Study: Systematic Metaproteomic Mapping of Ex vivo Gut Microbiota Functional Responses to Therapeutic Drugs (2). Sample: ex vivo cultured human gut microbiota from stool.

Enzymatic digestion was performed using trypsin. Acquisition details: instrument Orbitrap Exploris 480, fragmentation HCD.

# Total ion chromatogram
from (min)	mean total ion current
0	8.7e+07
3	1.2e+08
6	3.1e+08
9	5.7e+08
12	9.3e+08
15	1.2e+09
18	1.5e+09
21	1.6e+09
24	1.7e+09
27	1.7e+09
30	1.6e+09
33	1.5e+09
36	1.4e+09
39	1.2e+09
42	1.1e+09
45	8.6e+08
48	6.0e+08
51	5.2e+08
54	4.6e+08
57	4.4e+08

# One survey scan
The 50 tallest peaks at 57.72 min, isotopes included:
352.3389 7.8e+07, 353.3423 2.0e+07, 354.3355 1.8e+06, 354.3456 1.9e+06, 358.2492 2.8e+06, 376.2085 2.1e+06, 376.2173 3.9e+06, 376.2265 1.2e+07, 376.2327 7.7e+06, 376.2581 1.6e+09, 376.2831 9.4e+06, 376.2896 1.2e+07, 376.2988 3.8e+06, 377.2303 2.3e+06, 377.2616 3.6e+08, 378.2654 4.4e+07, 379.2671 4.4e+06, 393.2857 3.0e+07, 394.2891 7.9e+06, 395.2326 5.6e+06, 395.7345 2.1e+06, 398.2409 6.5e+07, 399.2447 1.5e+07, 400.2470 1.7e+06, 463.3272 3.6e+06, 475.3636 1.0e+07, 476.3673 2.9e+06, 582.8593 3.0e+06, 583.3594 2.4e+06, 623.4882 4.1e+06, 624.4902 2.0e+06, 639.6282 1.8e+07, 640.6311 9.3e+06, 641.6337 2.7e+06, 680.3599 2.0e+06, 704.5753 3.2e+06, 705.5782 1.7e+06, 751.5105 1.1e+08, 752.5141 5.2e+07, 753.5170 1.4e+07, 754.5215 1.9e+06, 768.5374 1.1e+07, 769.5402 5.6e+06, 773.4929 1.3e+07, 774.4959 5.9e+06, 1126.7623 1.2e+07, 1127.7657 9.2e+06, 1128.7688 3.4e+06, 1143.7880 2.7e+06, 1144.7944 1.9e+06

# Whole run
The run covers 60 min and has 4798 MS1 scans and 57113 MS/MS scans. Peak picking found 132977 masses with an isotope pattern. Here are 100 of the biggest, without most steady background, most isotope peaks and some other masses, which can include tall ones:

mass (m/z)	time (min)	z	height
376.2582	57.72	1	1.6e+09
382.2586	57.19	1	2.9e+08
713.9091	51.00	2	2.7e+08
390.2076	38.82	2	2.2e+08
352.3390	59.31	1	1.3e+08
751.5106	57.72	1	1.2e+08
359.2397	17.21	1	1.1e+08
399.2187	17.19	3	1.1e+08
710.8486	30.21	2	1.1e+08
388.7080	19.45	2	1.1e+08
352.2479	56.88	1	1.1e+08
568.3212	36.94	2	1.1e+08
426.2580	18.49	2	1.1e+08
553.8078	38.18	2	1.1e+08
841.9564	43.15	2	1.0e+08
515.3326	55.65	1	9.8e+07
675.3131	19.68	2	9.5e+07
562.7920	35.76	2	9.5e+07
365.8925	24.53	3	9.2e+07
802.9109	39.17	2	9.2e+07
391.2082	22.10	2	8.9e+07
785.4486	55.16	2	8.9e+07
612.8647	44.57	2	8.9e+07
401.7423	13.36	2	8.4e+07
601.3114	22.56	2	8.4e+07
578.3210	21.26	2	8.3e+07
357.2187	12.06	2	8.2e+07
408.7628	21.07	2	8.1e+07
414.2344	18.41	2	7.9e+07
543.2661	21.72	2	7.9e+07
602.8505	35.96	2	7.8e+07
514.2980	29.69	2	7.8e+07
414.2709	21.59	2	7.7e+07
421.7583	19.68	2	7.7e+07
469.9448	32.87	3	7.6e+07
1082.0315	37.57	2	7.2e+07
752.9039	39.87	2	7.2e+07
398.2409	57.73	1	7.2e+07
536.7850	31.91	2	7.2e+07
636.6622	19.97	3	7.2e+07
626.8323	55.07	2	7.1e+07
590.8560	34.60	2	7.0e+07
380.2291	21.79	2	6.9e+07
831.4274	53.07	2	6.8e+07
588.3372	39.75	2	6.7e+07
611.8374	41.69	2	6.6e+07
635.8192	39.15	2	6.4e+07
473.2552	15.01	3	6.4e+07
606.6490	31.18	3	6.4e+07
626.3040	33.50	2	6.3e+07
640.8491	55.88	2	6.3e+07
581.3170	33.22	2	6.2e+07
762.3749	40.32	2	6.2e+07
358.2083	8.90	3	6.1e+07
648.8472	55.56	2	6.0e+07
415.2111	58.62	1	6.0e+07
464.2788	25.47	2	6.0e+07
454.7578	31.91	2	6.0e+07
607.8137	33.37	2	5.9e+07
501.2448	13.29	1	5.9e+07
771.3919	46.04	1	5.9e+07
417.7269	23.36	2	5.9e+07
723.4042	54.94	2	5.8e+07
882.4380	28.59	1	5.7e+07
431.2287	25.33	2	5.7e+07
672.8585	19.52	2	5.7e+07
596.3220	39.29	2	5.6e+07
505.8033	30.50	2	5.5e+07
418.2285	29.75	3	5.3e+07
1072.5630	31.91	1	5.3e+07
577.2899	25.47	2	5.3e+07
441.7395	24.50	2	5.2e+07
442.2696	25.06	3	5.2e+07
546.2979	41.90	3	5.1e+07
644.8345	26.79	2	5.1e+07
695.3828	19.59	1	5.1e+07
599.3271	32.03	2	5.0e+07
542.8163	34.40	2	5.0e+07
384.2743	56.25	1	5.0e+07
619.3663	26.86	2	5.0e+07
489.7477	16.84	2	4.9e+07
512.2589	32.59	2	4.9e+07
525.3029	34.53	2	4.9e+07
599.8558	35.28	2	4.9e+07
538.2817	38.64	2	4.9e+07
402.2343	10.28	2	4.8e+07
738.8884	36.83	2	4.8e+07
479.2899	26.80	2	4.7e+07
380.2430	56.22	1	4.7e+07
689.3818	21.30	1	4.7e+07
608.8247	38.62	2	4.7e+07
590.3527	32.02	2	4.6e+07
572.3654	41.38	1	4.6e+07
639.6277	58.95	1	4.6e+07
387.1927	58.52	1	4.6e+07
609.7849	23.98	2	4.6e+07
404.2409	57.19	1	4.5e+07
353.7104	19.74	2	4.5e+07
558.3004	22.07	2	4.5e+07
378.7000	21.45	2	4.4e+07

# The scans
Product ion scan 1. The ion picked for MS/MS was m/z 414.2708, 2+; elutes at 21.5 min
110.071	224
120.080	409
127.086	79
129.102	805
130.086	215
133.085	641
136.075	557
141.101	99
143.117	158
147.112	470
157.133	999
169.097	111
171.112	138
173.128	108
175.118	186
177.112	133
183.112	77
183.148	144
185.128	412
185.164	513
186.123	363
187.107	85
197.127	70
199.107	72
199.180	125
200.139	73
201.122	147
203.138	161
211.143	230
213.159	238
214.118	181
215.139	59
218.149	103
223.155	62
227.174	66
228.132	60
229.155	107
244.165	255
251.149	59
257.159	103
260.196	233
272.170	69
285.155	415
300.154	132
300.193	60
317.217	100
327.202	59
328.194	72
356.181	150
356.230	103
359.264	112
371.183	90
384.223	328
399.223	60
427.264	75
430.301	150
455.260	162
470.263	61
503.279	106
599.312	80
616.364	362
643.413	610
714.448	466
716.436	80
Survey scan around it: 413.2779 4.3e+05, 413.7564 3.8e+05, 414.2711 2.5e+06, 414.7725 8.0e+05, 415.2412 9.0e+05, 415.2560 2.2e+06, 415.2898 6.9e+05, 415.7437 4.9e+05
Putative IDs:
  LAGGVAVIK (confident)
Assignments: 147.112 [y1], 260.196 [y2], 359.264 [y3], 430.301 [y4], 643.413 [y7], 714.448 [y8], 185.128 [b2], 129.102 [y1-H2O], 130.086 [y1-NH3], 157.133 [a2], 214.118 [int(GGV)], 228.132 [int(GVA)], 285.155 [int(AGGV)], 327.202 [int(GVAV)]

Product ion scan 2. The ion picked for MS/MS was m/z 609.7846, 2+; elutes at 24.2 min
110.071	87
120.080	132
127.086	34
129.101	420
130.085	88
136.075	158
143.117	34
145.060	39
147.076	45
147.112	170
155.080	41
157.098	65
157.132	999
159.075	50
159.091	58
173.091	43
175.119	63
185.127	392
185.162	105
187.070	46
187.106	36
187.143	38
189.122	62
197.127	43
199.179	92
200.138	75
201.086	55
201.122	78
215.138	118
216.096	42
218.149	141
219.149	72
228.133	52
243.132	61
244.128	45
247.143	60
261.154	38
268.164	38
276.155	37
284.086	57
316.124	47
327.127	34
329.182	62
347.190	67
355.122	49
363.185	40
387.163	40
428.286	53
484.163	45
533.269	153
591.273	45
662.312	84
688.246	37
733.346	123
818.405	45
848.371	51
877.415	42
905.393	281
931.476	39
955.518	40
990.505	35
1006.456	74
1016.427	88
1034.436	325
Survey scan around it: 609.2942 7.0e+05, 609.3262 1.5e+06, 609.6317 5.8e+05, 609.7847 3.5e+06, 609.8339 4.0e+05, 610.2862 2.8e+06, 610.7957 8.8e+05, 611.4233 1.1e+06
Putative IDs:
  ALEGDAEWEAK (confident)
Assignments: 147.112 [y1], 218.149 [y2], 347.190 [y3], 533.269 [y4], 662.312 [y5], 733.346 [y6], 848.371 [y7], 905.393 [y8], 1034.436 [y9], 185.127 [b2], 129.101 [y1-H2O], 130.085 [y1-NH3], 200.138 [y2-H2O], 201.122 [y2-NH3], 329.182 [y3-H2O], 1016.427 [y9-H2O], 157.132 [a2], 159.075 [int(EG-CO)], 173.091 [int(AE-CO)], 187.070 [int(EG)], 201.086 [int(AE)], 215.138 [int(LE-CO)], 243.132 [int(LE)], 387.163 [int(AEW)], 159.091 [Imm-W]

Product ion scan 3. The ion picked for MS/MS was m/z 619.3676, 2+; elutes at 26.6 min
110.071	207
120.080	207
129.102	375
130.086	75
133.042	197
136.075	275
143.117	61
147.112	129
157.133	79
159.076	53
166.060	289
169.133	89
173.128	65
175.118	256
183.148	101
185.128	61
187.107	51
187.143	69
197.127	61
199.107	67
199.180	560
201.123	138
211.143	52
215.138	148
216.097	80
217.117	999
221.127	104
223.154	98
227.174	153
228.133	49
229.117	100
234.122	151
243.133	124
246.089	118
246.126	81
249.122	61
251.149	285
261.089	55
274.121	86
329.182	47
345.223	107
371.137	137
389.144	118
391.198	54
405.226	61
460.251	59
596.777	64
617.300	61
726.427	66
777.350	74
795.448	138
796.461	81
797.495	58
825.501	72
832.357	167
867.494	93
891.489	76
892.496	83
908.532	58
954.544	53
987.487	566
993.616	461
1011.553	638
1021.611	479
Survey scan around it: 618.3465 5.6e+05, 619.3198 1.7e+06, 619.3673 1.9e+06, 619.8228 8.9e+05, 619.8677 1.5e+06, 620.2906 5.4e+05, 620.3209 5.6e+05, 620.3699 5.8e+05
Putative IDs:
  LIGSAQRVPVPT (confident)
Assignments: 217.117 [y2], 796.461 [y7], 867.494 [y8], 954.544 [y9], 1011.553 [y10], 227.174 [b2], 726.427 [b7], 825.501 [b8], 1021.611 [b10], 199.107 [y2-H2O], 199.180 [a2], 797.495 [a8], 993.616 [a10], 216.097 [int(GSA)], 329.182 [int(IGSA)]

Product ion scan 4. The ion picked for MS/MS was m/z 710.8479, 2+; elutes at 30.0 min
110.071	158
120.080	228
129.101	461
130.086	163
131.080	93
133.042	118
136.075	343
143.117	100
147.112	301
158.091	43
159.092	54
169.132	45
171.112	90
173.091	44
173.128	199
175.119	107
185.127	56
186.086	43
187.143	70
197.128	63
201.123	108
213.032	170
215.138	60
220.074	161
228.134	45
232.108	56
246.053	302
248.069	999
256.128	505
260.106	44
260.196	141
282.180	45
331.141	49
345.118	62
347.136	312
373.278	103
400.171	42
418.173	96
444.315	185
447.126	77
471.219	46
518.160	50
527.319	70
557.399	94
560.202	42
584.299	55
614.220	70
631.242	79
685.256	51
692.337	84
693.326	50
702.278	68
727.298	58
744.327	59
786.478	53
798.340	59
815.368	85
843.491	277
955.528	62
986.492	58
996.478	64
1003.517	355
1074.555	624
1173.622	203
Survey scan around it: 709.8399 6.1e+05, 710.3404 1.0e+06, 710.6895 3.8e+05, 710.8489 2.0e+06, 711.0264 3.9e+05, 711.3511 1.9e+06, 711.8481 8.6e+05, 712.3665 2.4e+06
Putative IDs:
  SC[Carbamidomethyl]VAC[Carbamidomethyl]GNDIALIK (confident)
Assignments: 147.112 [y1], 260.196 [y2], 373.278 [y3], 444.315 [y4], 557.399 [y5], 843.491 [y8], 1003.517 [y9], 1074.555 [y10], 1173.622 [y11], 248.069 [b2], 347.136 [b3], 418.173 [b4], 129.101 [y1-H2O], 130.086 [y1-NH3], 986.492 [y9-NH3], 220.074 [a2], 143.117 [int(VA-CO)], 171.112 [int(VA)], 185.127 [int(IA)], 232.108 [int(C[Carbamidomethyl]V-CO)], 260.106 [int(C[Carbamidomethyl]V)], 331.141 [int(C[Carbamidomethyl]VA)], 447.126 [int(C[Carbamidomethyl]GND)], 133.042 [Imm-C(cam)]

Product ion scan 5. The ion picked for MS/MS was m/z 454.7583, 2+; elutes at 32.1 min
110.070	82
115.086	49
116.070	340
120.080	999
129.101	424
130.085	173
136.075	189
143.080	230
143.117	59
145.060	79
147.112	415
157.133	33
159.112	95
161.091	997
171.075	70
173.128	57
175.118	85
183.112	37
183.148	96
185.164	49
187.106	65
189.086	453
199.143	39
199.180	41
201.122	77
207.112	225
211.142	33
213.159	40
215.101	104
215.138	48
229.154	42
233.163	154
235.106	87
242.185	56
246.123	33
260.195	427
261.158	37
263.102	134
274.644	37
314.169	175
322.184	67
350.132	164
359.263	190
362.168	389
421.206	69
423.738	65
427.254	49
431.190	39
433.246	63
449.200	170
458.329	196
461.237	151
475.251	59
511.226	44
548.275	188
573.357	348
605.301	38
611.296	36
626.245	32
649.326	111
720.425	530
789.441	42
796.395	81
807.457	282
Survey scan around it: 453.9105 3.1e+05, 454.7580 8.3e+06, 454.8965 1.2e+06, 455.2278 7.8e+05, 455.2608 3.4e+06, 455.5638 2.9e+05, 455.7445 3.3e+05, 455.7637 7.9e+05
Putative IDs:
  TSFDVVLK (confident)
Assignments: 147.112 [y1], 260.195 [y2], 359.263 [y3], 458.329 [y4], 573.357 [y5], 720.425 [y6], 807.457 [y7], 189.086 [b2], 129.101 [y1-H2O], 130.085 [y1-NH3], 242.185 [y2-H2O], 789.441 [y7-H2O], 171.075 [b2-H2O], 161.091 [a2], 185.164 [int(VL-CO)], 187.106 [int(DV-CO)], 199.143 [int(VV)], 207.112 [int(SF-CO)], 213.159 [int(VL)], 215.101 [int(DV)], 235.106 [int(SF)], 263.102 [int(FD)], 314.169 [int(DVV)], 350.132 [int(SFD)], 362.168 [int(FDV)], 427.254 [int(DVVL)], 449.200 [int(SFDV)], 461.237 [int(FDVV)], 120.080 [Imm-F]

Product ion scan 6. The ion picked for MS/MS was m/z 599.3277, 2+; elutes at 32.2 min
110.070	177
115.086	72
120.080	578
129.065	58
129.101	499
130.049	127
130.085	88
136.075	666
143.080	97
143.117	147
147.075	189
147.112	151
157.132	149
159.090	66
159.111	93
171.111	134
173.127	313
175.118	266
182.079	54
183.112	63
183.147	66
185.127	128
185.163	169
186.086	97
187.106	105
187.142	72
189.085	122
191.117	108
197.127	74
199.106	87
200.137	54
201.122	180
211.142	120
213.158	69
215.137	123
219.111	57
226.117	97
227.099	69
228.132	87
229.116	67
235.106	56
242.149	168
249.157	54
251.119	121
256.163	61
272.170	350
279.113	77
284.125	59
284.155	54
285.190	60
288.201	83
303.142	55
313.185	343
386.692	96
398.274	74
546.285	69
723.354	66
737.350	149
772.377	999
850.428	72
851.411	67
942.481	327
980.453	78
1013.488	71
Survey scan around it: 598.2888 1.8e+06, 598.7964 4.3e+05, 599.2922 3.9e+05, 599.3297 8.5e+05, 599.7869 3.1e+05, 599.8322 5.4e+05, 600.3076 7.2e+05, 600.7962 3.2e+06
Putative IDs:
  AAIGIPEEELR (confident)
Assignments: 175.118 [y1], 288.201 [y2], 546.285 [y4], 772.377 [y6], 386.692 [y6++], 942.481 [y8], 143.080 [b2], 256.163 [b3], 313.185 [b4], 115.086 [a2], 285.190 [a4], 242.149 [int(AIG)]

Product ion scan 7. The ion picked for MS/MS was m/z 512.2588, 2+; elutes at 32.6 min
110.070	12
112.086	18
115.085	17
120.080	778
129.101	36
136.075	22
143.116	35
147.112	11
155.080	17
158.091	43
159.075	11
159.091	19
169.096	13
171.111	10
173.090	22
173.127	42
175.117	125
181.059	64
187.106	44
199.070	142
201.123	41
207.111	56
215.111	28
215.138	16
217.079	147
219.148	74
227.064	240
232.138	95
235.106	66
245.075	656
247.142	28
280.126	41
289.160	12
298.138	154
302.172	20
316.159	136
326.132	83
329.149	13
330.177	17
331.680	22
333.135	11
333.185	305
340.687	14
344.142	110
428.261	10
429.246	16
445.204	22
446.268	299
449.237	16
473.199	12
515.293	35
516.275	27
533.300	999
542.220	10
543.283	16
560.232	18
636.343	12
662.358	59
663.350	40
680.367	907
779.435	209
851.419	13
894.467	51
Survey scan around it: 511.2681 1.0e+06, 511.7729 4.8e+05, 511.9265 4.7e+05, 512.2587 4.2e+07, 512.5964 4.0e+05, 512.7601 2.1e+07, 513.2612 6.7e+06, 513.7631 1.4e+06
Putative IDs:
  EDVFSITGR (confident)
Assignments: 175.117 [y1], 232.138 [y2], 333.185 [y3], 446.268 [y4], 533.300 [y5], 680.367 [y6], 340.687 [y6++], 779.435 [y7], 894.467 [y8], 245.075 [b2], 344.142 [b3], 158.091 [y1-NH3], 215.111 [y2-NH3], 316.159 [y3-NH3], 428.261 [y4-H2O], 429.246 [y4-NH3], 515.293 [y5-H2O], 516.275 [y5-NH3], 662.358 [y6-H2O], 331.680 [y6-H2O++], 227.064 [b2-H2O], 326.132 [b3-H2O], 473.199 [b4-H2O], 560.232 [b5-H2O], 217.079 [a2], 159.075 [int(TG)], 173.127 [int(SI-CO)], 201.123 [int(SI)], 207.111 [int(FS-CO)], 215.138 [int(IT)], 219.148 [int(VF-CO)], 235.106 [int(FS)], 247.142 [int(VF)], 449.237 [int(FSIT)], 112.086 [Imm-R-NH3], 120.080 [Imm-F]

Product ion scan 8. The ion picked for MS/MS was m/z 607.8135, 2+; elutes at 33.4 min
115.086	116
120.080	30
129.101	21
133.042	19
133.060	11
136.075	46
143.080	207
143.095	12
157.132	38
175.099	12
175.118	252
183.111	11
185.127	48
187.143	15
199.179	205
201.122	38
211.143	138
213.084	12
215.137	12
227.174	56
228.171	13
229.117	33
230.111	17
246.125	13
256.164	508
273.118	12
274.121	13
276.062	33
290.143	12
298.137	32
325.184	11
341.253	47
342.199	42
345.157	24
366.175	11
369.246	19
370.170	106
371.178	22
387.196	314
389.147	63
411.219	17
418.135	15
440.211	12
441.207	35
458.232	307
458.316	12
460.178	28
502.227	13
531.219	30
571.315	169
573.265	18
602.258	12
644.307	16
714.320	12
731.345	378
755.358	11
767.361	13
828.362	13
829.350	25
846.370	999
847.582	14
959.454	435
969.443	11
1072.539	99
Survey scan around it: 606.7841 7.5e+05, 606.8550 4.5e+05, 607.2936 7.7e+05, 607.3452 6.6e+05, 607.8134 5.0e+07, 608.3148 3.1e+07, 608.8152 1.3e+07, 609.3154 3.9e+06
Putative IDs:
  AALIDC[Carbamidomethyl]LAPDR (confident)
Assignments: 175.118 [y1], 290.143 [y2], 387.196 [y3], 458.232 [y4], 571.315 [y5], 731.345 [y6], 366.175 [y6++], 846.370 [y7], 959.454 [y8], 1072.539 [y9], 143.080 [b2], 256.164 [b3], 369.246 [b4], 644.307 [b6], 273.118 [y2-NH3], 370.170 [y3-NH3], 441.207 [y4-NH3], 714.320 [y6-NH3], 828.362 [y7-H2O], 829.350 [y7-NH3], 115.086 [a2], 228.171 [a3], 341.253 [a4], 157.132 [int(AL-CO)], 185.127 [int(AL)], 199.179 [int(LI-CO)], 201.122 [int(ID-CO)], 213.084 [int(PD)], 227.174 [int(LI)], 229.117 [int(ID)], 246.125 [int(C[Carbamidomethyl]L-CO)], 274.121 [int(C[Carbamidomethyl]L)], 276.062 [int(DC[Carbamidomethyl])], 342.199 [int(LID)], 345.157 [int(C[Carbamidomethyl]LA)], 389.147 [int(IDC[Carbamidomethyl])], 502.227 [int(LIDC[Carbamidomethyl])], 133.042 [Imm-C(cam)]

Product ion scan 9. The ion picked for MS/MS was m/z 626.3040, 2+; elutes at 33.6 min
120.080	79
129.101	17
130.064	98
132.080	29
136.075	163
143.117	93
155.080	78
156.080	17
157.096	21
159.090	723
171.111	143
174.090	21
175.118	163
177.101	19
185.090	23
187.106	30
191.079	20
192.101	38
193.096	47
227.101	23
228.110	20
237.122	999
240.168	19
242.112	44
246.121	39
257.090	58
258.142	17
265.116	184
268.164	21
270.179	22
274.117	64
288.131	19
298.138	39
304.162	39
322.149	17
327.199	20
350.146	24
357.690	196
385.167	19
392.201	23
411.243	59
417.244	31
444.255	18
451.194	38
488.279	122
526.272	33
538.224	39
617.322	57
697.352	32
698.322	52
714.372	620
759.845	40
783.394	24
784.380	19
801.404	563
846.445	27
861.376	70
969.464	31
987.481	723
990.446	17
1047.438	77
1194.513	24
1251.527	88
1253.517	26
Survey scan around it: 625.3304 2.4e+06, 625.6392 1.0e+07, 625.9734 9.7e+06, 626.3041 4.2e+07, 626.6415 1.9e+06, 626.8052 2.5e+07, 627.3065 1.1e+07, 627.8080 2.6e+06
Putative IDs:
  TYWSPEAIER (confident)
Assignments: 175.118 [y1], 304.162 [y2], 417.244 [y3], 488.279 [y4], 617.322 [y5], 714.372 [y6], 357.690 [y6++], 801.404 [y7], 987.481 [y8], 265.116 [b2], 451.194 [b3], 538.224 [b4], 697.352 [y6-NH3], 783.394 [y7-H2O], 784.380 [y7-NH3], 392.201 [y7-H2O++], 969.464 [y8-H2O], 237.122 [a2], 157.096 [int(SP-CO)], 185.090 [int(SP)], 227.101 [int(PE)], 246.121 [int(WS-CO)], 274.117 [int(WS)], 298.138 [int(PEA)], 350.146 [int(YW)], 385.167 [int(SPEA)], 136.075 [Imm-Y], 159.090 [Imm-W]

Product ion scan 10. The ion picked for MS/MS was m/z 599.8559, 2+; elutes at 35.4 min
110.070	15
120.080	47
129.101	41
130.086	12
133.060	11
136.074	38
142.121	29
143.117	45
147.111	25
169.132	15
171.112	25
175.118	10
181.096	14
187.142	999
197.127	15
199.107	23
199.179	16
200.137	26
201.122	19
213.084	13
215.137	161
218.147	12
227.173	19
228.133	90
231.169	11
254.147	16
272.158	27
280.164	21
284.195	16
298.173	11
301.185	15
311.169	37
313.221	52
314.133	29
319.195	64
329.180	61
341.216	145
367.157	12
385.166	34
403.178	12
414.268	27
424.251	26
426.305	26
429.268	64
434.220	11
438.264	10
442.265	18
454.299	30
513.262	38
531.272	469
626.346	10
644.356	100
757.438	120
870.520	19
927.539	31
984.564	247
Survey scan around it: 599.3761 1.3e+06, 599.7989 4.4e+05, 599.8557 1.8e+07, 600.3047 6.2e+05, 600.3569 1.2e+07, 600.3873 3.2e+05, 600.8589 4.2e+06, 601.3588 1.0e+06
Putative IDs:
  TIGGIIIPDTAK (confident)
Assignments: 147.111 [y1], 218.147 [y2], 319.195 [y3], 434.220 [y4], 531.272 [y5], 644.356 [y6], 757.438 [y7], 870.520 [y8], 927.539 [y9], 984.564 [y10], 215.137 [b2], 272.158 [b3], 329.180 [b4], 442.265 [b5], 129.101 [y1-H2O], 130.086 [y1-NH3], 200.137 [y2-H2O], 201.122 [y2-NH3], 301.185 [y3-H2O], 513.262 [y5-H2O], 626.346 [y6-H2O], 197.127 [b2-H2O], 254.147 [b3-H2O], 311.169 [b4-H2O], 424.251 [b5-H2O], 187.142 [a2], 414.268 [a5], 143.117 [int(IG-CO)], 171.112 [int(IG)], 199.179 [int(II-CO)], 213.084 [int(PD)], 227.173 [int(II)], 228.133 [int(IGG)], 284.195 [int(GII)], 314.133 [int(PDT)], 341.216 [int(IGGI)], 385.166 [int(PDTA)]

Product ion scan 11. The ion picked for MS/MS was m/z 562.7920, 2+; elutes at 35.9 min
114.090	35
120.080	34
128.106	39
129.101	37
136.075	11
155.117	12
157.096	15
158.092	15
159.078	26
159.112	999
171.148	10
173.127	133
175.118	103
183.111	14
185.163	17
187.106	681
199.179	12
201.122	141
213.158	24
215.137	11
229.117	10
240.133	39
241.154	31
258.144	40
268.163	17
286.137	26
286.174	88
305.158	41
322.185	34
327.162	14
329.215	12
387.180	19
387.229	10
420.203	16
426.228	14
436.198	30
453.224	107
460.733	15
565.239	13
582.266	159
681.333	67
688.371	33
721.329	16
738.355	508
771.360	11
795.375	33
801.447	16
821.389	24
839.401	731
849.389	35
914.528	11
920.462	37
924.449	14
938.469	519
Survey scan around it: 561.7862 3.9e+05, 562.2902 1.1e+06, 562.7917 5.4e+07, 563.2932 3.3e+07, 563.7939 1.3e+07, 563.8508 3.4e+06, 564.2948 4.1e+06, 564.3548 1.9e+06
Putative IDs:
  SVVTGVEMFR (confident)
Assignments: 175.118 [y1], 322.185 [y2], 453.224 [y3], 582.266 [y4], 681.333 [y5], 738.355 [y6], 839.401 [y7], 420.203 [y7++], 938.469 [y8], 187.106 [b2], 286.174 [b3], 158.092 [y1-NH3], 305.158 [y2-NH3], 436.198 [y3-NH3], 565.239 [y4-NH3], 721.329 [y6-NH3], 821.389 [y7-H2O], 920.462 [y8-H2O], 460.733 [y8-H2O++], 268.163 [b3-H2O], 426.228 [b5-H2O], 159.112 [a2], 129.101 [int(GV-CO)], 157.096 [int(GV)], 173.127 [int(VT-CO)], 183.111 [int(VT-H2O)], 201.122 [int(VT)], 229.117 [int(VE)], 240.133 [int(VTG-H2O)], 258.144 [int(VTG)], 286.137 [int(GVE)], 120.080 [Imm-F]

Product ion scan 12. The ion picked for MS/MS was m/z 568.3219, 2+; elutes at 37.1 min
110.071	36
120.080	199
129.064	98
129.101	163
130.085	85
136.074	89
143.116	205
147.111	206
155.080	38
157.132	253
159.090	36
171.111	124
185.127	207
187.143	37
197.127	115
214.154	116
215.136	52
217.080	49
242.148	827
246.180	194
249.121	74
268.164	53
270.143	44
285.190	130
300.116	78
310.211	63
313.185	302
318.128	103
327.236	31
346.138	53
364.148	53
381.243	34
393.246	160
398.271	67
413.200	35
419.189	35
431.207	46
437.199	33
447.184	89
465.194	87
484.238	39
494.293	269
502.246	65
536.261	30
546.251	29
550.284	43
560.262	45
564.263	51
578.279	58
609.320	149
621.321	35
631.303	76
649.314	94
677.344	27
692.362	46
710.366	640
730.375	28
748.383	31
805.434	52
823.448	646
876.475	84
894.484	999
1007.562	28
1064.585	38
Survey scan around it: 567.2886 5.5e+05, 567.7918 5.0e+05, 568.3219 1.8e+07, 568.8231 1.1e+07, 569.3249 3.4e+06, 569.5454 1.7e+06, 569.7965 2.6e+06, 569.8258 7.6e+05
Putative IDs:
  AGIALTDTFVK (confident)
Assignments: 147.111 [y1], 246.180 [y2], 393.246 [y3], 494.293 [y4], 609.320 [y5], 710.366 [y6], 823.448 [y7], 894.484 [y8], 1007.562 [y9], 1064.585 [y10], 129.064 [b2], 242.148 [b3], 313.185 [b4], 129.101 [y1-H2O], 130.085 [y1-NH3], 805.434 [y7-H2O], 876.475 [y8-H2O], 214.154 [a3], 285.190 [a4], 143.116 [int(GI-CO)], 157.132 [int(IA-CO)], 171.111 [int(GI)], 185.127 [int(IA)], 187.143 [int(LT-CO)], 197.127 [int(LT-H2O)], 215.136 [int(LT)], 217.080 [int(TD)], 249.121 [int(TF)], 300.116 [int(TDT-H2O)], 318.128 [int(TDT)], 346.138 [int(DTF-H2O)], 364.148 [int(DTF)], 431.207 [int(LTDT)], 465.194 [int(TDTF)], 120.080 [Imm-F]

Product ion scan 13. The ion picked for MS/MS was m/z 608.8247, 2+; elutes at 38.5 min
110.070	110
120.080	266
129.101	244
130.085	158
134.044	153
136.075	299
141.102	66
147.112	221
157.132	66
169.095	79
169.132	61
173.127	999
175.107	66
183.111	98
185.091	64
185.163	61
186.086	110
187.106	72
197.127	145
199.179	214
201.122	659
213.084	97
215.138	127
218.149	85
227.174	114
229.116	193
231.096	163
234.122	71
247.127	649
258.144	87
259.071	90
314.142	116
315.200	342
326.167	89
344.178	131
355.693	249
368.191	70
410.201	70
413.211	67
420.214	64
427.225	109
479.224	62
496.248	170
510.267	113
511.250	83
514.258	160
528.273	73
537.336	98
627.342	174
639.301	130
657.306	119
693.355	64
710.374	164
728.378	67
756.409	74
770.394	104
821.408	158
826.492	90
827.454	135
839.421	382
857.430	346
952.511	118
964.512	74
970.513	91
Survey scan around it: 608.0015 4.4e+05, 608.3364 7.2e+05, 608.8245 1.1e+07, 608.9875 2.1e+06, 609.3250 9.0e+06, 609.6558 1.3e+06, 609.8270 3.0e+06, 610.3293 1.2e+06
Putative IDs:
  TVGAGQITEIID (tentative)
  TVGAGQITELLD (tentative)
The sequence fits with Ile and with Leu.
Assignments (first sequence): 134.044 [y1], 247.127 [y2], 201.122 [b2], 258.144 [b3], 514.258 [b6], 627.342 [b7], 857.430 [b9], 970.513 [b10], 229.116 [y2-H2O], 183.111 [b2-H2O], 368.191 [b5-H2O], 496.248 [b6-H2O], 710.374 [b8-H2O], 839.421 [b9-H2O], 952.511 [b10-H2O], 173.127 [a2], 186.086 [int(GQ)], 197.127 [int(IT-H2O)], 199.179 [int(II-CO)], 213.084 [int(TE-H2O)], 215.138 [int(IT)], 227.174 [int(II)], 231.096 [int(TE)], 314.142 [int(GAGQ)], 326.167 [int(ITE-H2O)], 344.178 [int(ITE)]

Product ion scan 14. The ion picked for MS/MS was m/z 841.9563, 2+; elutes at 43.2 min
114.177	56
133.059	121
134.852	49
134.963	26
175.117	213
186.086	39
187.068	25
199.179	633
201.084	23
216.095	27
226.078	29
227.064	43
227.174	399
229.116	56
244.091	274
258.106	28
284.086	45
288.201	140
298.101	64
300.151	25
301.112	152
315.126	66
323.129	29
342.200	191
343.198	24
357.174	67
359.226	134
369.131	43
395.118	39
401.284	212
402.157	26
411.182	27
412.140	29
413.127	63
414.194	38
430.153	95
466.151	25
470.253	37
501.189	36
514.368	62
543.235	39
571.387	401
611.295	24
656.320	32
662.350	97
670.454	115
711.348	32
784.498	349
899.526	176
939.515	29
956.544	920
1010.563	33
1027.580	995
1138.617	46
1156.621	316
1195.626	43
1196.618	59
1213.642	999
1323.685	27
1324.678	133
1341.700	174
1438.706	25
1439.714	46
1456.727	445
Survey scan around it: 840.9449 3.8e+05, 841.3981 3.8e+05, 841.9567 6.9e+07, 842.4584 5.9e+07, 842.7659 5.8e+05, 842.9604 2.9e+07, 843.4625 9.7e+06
Putative IDs:
  LLDQGEAGDNVGLLLR (confident)
Assignments: 175.117 [y1], 288.201 [y2], 401.284 [y3], 514.368 [y4], 571.387 [y5], 670.454 [y6], 784.498 [y7], 899.526 [y8], 956.544 [y9], 1027.580 [y10], 1156.621 [y11], 1213.642 [y12], 1341.700 [y13], 1456.727 [y14], 227.174 [b2], 342.200 [b3], 470.253 [b4], 656.320 [b6], 939.515 [y9-NH3], 1010.563 [y10-NH3], 1138.617 [y11-H2O], 1195.626 [y12-H2O], 1196.618 [y12-NH3], 1323.685 [y13-H2O], 1324.678 [y13-NH3], 662.350 [y13-H2O++], 1438.706 [y14-H2O], 199.179 [a2], 186.086 [int(QG)], 187.068 [int(GE)], 201.084 [int(EA)], 216.095 [int(DQ-CO)], 229.116 [int(LD)], 244.091 [int(DQ)], 258.106 [int(GEA)], 301.112 [int(DQG)], 315.126 [int(QGE)], 357.174 [int(LDQ)], 414.194 [int(LDQG)], 430.153 [int(DQGE)]

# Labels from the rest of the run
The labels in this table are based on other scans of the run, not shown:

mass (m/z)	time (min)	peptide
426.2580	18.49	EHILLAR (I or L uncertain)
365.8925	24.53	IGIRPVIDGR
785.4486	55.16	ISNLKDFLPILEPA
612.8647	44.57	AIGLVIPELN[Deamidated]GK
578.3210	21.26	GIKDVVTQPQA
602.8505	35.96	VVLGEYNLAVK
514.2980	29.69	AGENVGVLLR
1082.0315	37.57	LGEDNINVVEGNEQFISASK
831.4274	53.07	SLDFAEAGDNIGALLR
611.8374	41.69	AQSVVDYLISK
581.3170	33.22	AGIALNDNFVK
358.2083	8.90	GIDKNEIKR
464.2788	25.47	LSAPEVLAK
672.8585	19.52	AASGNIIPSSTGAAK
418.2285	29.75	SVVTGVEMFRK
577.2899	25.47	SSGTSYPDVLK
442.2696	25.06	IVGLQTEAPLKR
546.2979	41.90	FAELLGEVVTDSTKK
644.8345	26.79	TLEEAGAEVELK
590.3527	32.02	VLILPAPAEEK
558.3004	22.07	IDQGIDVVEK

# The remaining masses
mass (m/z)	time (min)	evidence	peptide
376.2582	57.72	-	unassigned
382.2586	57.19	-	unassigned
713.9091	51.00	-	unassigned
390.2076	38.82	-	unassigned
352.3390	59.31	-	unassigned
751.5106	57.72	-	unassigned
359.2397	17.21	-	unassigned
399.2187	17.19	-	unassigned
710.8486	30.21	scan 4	SC[Carbamidomethyl]VAC[Carbamidomethyl]GNDIALIK
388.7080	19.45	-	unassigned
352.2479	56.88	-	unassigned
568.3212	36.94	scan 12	AGIALTDTFVK
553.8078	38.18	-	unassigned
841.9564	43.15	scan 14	LLDQGEAGDNVGLLLR
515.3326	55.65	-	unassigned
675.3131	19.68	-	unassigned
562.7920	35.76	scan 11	SVVTGVEMFR
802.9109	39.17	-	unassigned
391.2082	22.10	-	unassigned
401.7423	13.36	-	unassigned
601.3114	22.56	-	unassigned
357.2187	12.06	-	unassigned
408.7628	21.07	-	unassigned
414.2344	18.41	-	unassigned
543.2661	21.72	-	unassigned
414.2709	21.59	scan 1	LAGGVAVIK
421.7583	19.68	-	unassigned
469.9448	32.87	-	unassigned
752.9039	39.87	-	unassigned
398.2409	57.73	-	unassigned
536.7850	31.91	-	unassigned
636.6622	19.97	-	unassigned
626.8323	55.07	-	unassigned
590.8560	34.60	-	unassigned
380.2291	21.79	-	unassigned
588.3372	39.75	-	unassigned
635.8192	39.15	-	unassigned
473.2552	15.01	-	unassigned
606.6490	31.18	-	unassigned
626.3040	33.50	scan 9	TYWSPEAIER
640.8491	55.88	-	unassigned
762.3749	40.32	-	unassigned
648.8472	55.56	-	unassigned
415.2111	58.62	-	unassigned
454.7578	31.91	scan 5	TSFDVVLK
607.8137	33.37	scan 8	AALIDC[Carbamidomethyl]LAPDR
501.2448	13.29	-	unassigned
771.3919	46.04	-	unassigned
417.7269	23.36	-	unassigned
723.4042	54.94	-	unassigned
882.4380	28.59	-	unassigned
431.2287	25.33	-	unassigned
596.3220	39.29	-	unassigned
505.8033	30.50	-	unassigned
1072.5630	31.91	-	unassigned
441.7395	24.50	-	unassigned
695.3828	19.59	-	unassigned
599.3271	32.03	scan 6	AAIGIPEEELR
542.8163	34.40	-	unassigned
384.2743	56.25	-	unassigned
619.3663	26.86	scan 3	LIGSAQRVPVPT
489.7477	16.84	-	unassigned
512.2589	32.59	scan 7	EDVFSITGR
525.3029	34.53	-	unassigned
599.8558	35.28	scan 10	TIGGIIIPDTAK
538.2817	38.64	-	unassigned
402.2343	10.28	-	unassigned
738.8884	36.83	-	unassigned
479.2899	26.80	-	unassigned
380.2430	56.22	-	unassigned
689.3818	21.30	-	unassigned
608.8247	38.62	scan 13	TVGAGQITEIID (I or L uncertain)
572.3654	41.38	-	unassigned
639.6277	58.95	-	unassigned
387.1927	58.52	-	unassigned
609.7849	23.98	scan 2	ALEGDAEWEAK
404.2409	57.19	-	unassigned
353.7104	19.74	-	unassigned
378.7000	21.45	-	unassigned